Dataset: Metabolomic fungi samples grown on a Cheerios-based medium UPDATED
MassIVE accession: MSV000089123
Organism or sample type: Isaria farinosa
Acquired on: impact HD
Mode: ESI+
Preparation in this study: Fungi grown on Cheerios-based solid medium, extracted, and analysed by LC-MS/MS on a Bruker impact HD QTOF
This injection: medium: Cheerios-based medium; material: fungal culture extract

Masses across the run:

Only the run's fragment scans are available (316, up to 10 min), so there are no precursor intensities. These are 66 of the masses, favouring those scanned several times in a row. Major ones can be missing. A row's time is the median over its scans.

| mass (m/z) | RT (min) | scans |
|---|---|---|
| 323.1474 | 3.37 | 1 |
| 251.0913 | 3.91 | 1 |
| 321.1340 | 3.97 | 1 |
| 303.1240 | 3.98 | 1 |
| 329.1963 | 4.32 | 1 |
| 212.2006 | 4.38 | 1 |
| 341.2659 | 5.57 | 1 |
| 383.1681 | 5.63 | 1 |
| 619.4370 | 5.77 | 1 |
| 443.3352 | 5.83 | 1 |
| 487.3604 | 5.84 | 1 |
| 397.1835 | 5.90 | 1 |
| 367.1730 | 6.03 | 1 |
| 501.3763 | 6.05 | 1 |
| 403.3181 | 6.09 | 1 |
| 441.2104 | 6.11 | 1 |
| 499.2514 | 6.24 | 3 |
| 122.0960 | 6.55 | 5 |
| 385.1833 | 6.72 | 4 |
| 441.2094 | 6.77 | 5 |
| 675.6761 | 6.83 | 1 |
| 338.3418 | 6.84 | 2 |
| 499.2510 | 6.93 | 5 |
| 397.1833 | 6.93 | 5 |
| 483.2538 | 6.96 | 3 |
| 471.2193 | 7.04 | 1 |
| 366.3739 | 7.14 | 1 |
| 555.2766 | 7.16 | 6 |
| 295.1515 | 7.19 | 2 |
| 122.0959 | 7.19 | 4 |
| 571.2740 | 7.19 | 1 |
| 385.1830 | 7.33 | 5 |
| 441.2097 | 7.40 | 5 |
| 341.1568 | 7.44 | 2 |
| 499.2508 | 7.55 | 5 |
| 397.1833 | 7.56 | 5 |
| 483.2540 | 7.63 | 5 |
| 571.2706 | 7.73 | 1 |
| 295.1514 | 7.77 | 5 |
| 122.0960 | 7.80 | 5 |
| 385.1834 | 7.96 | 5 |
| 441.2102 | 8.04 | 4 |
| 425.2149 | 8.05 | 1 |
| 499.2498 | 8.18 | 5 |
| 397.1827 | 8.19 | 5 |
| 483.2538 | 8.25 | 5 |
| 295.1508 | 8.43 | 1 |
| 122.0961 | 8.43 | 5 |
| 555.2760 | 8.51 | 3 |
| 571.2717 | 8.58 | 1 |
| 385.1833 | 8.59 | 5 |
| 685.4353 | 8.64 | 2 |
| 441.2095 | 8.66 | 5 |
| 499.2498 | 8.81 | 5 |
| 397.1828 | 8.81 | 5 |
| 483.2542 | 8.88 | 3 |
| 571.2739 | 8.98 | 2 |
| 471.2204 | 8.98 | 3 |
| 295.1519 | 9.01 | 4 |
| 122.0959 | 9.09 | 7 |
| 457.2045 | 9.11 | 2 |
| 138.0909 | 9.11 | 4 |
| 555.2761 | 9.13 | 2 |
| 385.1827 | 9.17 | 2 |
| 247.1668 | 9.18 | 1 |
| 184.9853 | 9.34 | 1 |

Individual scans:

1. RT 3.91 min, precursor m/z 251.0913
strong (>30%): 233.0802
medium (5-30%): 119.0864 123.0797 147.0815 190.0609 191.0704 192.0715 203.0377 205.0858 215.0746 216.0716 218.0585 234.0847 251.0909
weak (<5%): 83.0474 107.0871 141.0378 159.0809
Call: [M+H]+ of C13H14O5; probably Citrinin, CC1=C2C(=COC(C)C2C)C(=O)C(C(=O)O)=C1O or a near isomer. Estimated probability 0.83. Class: Benzopyrans.
Chance of each structure for C13H14O5 [M+H]+:
  50% Citrinin, CC1=C2C(=COC(C)C2C)C(=O)C(C(=O)O)=C1O
  50% not listed
Annotated peaks:
  233.0802 C13H13O4+
  205.0858 C12H13O3+
  191.0704 C11H11O3+
  123.0797 C8H11O+
  119.0864 C9H11+

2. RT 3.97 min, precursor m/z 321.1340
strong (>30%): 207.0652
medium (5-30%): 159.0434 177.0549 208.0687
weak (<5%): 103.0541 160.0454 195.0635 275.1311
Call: mycophenolic acid, C17H20O6, [M+H]+, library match (level 2). SMILES COc1c(C)c2c(c(O)c1CC=C(C)CCC(=O)O)C(=O)OC2.
Annotated peaks:
  207.0652 C11H11O4+ from *Cc1c(O)c2c(c(C)c1OC)COC2=O
  195.0635 C10H11O4+ from *c1c(O)c2c(c(C)c1OC)COC2=O
  177.0549 C10H9O3+
  159.0434 C10H7O2+

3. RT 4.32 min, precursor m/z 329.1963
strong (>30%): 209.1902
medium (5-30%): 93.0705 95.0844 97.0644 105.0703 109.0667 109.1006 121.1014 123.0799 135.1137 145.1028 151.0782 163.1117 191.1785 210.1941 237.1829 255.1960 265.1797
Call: [M+H]+ of C17H28O6; probably CCCCCCCCCCC(C(=O)O)C1(C(=O)O)CCC(=O)O1 or a near isomer. Estimated probability 0.88.
Annotated peaks:
  265.1797 C16H25O3+
  255.1960 C15H27O3+
  237.1829 C15H25O2+
  209.1902 C14H25O+
  191.1785 C14H23+
  163.1117 C11H15O+
  123.0799 C8H11O+
  121.1014 C9H13+
  109.1006 C8H13+
  105.0703 C8H9+
  97.0644 C6H9O+
  95.0844 C7H11+
  93.0705 C7H9+

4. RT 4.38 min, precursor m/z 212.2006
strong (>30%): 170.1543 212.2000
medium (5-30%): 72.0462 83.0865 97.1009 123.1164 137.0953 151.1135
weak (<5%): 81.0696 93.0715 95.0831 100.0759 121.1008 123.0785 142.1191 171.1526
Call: Tentatively N-Ethyl-4-menthane-3-carboxamide, CCNC(=O)C1CC(C)CCC1C(C)C or a related isomer (C13H25NO, [M+H]+). Estimated probability 0.56.
Chance of each structure for C13H25NO [M+H]+:
  34% N-Ethyl-4-menthane-3-carboxamide, CCNC(=O)C1CC(C)CCC1C(C)C
  66% not listed
Annotated peaks:
  212.2000 C13H26NO+ (precursor)
  170.1543 C10H20NO+
  123.1164 C9H15+
  100.0759 C5H10NO+
  97.1009 C7H13+
  83.0865 C6H11+
  81.0696 C6H9+

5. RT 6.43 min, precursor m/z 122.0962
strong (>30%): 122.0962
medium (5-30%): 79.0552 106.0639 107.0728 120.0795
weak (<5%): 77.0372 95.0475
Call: Ion C8H12N+, likely [M+H]+ of C8H11N; structure open. Estimated probability 0.99.
Chance of each structure for C8H11N [M+H]+:
  38% 2,4,6-Trimethylpyridine, Cc1cc(C)nc(C)c1
  4% 2,3,6-trimethylpyridine, Cc1ccc(C)c(C)n1
  58% not listed
Annotated peaks:
  122.0962 C8H12N+ (precursor)
  107.0728 C7H9N+•
  106.0639 C7H8N+
  79.0552 C6H7+
  77.0372 C6H5+

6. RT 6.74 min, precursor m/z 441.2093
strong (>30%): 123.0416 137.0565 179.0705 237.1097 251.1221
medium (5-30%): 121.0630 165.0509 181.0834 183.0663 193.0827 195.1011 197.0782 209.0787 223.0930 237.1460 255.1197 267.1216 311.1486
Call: Ion C20H34NaO9+, likely [M+Na]+ of C20H34O9; structure open. A better scan would help confirm this. Estimated probability 0.81.
Annotated peaks:
  311.1486 C16H23O6+
  237.1460 C12H22NaO3+

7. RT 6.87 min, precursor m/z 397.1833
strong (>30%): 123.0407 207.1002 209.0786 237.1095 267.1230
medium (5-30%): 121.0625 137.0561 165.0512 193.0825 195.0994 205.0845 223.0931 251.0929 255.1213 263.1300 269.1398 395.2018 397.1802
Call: Ion C18H30NaO8+, likely [M+Na]+ of C18H30O8; structure open. Estimated probability 0.86.
Annotated peaks:
  397.1802 C18H30NaO8+ (precursor)
  269.1398 C14H21O5+

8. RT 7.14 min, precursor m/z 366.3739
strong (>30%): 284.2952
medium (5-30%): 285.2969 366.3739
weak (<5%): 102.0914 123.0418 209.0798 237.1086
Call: Ion C24H48NO+, likely [M+H]+ of C24H47NO; structure open. A better scan would help confirm this. Estimated probability 0.90.
Chance of each structure for C24H47NO [M+H]+:
  33% N-cyclohexyloctadecanamide, CCCCCCCCCCCCCCCCCC(=O)NC1CCCCC1
  67% not listed
Annotated peaks:
  366.3739 C24H48NO+ (precursor)
  284.2952 C18H38NO+

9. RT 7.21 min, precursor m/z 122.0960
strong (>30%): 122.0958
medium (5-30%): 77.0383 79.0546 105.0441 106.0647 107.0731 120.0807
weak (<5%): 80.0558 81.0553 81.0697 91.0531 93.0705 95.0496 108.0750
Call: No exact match. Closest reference: 3,5-Dimethylpyridine, Cc1cncc(C)c1 ([M+H]+ 108.0808), shifted by +14.0157 (+CH2). So [M+H]+ of C8H11N. Likely change: one more CH2 (methylated form or homolog). The formula is firmer than the structure.
Annotated peaks:
  122.0958 C8H12N+ (precursor)
  107.0731 C7H9N+•
  106.0647 C7H8N+
  93.0705 C7H9+
  91.0531 C7H7+
  81.0697 C6H9+
  79.0546 C6H7+
  77.0383 C6H5+

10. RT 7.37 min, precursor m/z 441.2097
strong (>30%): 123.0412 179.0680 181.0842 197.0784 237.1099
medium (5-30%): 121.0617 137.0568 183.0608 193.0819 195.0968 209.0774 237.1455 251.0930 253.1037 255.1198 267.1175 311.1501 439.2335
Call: Ion C20H34NaO9+, likely [M+Na]+ of C20H34O9; structure open. Estimated probability 0.84.
Annotated peaks:
  311.1501 C16H23O6+
  253.1037 C11H18NaO5+
  237.1455 C12H22NaO3+

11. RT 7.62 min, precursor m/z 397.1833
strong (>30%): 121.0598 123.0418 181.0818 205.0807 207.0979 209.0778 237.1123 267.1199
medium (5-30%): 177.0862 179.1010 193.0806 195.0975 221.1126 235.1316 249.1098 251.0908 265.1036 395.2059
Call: Ion C18H30NaO8+, likely [M+Na]+ of C18H30O8; structure open. A better scan would help confirm this. Estimated probability 0.84.
Annotated peaks:
  265.1036 C12H18NaO5+
  249.1098 C12H18NaO4+
  207.0979 C10H16NaO3+

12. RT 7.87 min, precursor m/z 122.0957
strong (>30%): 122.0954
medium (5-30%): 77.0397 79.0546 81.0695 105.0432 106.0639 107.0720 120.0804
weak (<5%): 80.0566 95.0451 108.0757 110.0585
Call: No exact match. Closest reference: 3,5-Dimethylpyridine, Cc1cncc(C)c1 ([M+H]+ 108.0808), shifted by +14.0157 (+CH2). So [M+H]+ of C8H11N. Probably one more CH2 (methylated form or homolog); the site is not known. The formula is firmer than the structure.
Annotated peaks:
  122.0954 C8H12N+ (precursor)
  107.0720 C7H9N+•
  106.0639 C7H8N+
  81.0695 C6H9+
  79.0546 C6H7+

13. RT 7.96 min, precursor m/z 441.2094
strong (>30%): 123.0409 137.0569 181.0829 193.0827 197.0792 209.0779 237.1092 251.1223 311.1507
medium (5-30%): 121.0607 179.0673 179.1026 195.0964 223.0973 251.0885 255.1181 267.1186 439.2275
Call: Ion C20H34NaO9+, likely [M+Na]+ of C20H34O9; structure open. A better scan would help confirm this. Estimated probability 0.81.

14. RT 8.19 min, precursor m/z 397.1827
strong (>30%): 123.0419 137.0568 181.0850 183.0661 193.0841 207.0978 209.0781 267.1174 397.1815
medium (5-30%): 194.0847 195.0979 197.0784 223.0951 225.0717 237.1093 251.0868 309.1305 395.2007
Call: Ion C18H30NaO8+, likely [M+Na]+ of C18H30O8; structure open. A better scan would help confirm this. Estimated probability 0.84.
Annotated peaks:
  397.1815 C18H30NaO8+ (precursor)
  225.0717 C9H14NaO5+
  207.0978 C10H16NaO3+

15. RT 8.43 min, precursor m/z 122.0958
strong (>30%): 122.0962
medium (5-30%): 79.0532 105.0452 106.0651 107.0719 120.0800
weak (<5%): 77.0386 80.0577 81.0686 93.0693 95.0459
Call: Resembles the [M+H]+ spectrum of 3,5-Dimethylpyridine (Cc1cncc(C)c1, m/z 108.0808); the precursor differs by +CH2. Likely C8H11N, observed as [M+H]+. Probably one more CH2 (methylated form or homolog); the site is not known. The scaffold is a hypothesis.
Annotated peaks:
  122.0962 C8H12N+ (precursor)
  107.0719 C7H9N+•
  106.0651 C7H8N+
  93.0693 C7H9+
  81.0686 C6H9+
  79.0532 C6H7+
  77.0386 C6H5+

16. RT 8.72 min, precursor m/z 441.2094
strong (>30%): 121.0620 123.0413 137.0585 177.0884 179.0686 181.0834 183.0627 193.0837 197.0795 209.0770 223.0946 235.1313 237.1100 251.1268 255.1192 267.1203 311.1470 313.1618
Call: Ion C20H34NaO9+, likely [M+Na]+ of C20H34O9; structure open. A better scan would help confirm this. Estimated probability 0.80.
Annotated peaks:
  251.1268 C14H19O4+

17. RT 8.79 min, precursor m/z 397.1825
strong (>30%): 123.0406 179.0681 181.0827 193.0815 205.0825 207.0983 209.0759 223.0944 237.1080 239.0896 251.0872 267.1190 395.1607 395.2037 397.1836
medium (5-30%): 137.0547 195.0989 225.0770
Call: Ion C18H30NaO8+, likely [M+Na]+ of C18H30O8; structure open. A better scan would help confirm this. Estimated probability 0.84.
Annotated peaks:
  397.1836 C18H30NaO8+ (precursor)
  207.0983 C10H16NaO3+
  205.0825 C10H14NaO3+

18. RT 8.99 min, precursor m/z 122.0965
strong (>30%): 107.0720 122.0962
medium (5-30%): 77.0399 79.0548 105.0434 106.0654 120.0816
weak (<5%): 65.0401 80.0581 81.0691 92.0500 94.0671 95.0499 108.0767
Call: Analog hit: 3,5-Dimethylpyridine | Cc1cncc(C)c1 | [M+H]+ | delta +14.0157 | +CH2. Ion C8H12N+, neutral C8H11N. Most simply one more CH2 (methylated form or homolog), position undetermined. The scaffold is a hypothesis.
Annotated peaks:
  122.0962 C8H12N+ (precursor)
  107.0720 C7H9N+•
  106.0654 C7H8N+
  92.0500 C6H6N+
  81.0691 C6H9+
  79.0548 C6H7+

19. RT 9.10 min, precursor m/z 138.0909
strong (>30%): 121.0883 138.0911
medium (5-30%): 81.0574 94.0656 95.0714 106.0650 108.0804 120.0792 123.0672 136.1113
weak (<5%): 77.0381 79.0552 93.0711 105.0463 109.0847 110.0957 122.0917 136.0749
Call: Ion C8H12NO+, likely [M+H]+ of C8H11NO; structure open. Estimated probability 0.91.
Annotated peaks:
  138.0911 C8H12NO+ (precursor)
  123.0672 C7H9NO+•
  121.0883 C8H11N+•
  110.0957 C7H12N+
  108.0804 C7H10N+
  106.0650 C7H8N+
  94.0656 C6H8N+
  79.0552 C6H7+
  77.0381 C6H5+

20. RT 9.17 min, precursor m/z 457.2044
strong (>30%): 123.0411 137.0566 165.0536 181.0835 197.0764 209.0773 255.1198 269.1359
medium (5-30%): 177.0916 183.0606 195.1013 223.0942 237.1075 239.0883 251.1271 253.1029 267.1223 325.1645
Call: Ion C20H34NaO10+, likely [M+Na]+ of C20H34O10; structure open. A better scan would help confirm this. Estimated probability 0.80.
Annotated peaks:
  325.1645 C17H25O6+
  253.1029 C11H18NaO5+
  251.1271 C14H19O4+
  239.0883 C10H16NaO5+

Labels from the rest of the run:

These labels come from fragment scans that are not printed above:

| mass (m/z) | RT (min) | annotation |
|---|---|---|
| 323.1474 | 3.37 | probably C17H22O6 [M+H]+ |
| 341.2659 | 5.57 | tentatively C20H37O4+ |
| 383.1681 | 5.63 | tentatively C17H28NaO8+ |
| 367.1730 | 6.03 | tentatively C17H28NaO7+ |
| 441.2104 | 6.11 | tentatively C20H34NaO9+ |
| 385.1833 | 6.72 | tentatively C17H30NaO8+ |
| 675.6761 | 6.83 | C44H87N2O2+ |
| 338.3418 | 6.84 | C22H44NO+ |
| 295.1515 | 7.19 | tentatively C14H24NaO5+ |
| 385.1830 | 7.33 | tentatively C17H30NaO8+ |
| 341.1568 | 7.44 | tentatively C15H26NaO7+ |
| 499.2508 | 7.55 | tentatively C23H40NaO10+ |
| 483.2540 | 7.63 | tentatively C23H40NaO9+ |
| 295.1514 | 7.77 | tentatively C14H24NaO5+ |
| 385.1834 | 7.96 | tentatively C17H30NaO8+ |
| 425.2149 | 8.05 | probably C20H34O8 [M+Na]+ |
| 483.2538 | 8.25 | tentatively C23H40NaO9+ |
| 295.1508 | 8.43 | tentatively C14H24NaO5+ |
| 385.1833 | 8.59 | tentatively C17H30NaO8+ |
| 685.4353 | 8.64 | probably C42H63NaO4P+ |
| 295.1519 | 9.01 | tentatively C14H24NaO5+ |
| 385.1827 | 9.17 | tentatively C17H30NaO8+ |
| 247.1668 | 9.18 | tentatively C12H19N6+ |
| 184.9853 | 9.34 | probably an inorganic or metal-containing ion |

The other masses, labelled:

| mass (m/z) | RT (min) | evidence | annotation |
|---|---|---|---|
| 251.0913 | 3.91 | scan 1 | likely Citrinin or an isomer, C13H14O5 [M+H]+ |
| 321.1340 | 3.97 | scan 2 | putatively mycophenolic acid, C17H20O6 [M+H]+ |
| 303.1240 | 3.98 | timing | probably [M+H-H2O]+ of the molecule that gives 321.1340 (putatively mycophenolic acid) |
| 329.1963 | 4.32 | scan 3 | likely CCCCCCCCCCC(C(=O)O)C1(C(=O)O)CCC(=O)O1 or an isomer, C17H28O6 [M+H]+ |
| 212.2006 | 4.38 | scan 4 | tentatively N-Ethyl-4-menthane-3-carboxamide or an isomer, C13H25NO [M+H]+ |
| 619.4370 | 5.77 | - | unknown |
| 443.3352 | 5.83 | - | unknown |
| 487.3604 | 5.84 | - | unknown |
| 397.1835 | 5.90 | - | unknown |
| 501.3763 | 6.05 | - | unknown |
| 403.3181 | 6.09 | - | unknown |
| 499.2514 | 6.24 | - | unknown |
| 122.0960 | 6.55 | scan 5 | probably C8H11N [M+H]+ |
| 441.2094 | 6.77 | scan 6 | probably C20H34O9 [M+Na]+ |
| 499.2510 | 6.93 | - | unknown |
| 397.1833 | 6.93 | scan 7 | probably C18H30O8 [M+Na]+ |
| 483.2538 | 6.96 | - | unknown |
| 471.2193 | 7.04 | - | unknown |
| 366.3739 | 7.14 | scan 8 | probably C24H47NO [M+H]+ |
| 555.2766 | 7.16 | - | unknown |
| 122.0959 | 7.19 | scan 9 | probably C8H11N [M+H]+ |
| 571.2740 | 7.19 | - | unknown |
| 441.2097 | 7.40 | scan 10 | probably C20H34O9 [M+Na]+ |
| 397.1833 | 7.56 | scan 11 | probably C18H30O8 [M+Na]+ |
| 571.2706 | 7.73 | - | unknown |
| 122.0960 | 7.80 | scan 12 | probably C8H11N [M+H]+ |
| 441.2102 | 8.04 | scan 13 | probably C20H34O9 [M+Na]+ |
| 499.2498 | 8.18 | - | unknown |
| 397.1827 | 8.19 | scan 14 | probably C18H30O8 [M+Na]+ |
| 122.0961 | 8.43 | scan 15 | probably C8H11N [M+H]+ |
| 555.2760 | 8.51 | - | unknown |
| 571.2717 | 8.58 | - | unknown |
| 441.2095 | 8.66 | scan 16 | probably C20H34O9 [M+Na]+ |
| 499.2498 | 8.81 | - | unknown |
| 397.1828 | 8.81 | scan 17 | probably C18H30O8 [M+Na]+ |
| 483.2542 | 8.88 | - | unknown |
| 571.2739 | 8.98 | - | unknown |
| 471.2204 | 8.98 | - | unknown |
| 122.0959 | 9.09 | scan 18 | probably C8H11N [M+H]+ |
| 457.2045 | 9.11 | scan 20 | probably C20H34O10 [M+Na]+ |
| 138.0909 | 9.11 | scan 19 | probably C8H11NO [M+H]+ |
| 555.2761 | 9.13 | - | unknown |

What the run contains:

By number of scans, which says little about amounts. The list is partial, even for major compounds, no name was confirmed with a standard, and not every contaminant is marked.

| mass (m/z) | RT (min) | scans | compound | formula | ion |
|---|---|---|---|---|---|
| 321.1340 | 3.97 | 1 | putatively mycophenolic acid | C17H20O6 | [M+H]+ |
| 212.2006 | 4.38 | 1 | tentatively N-Ethyl-4-menthane-3-carboxamide or an isomer | C13H25NO | [M+H]+ |
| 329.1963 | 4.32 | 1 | likely CCCCCCCCCCC(C(=O)O)C1(C(=O)O)CCC(=O)O1 or an isomer | C17H28O6 | [M+H]+ |
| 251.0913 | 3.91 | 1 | likely Citrinin or an isomer | C13H14O5 | [M+H]+ |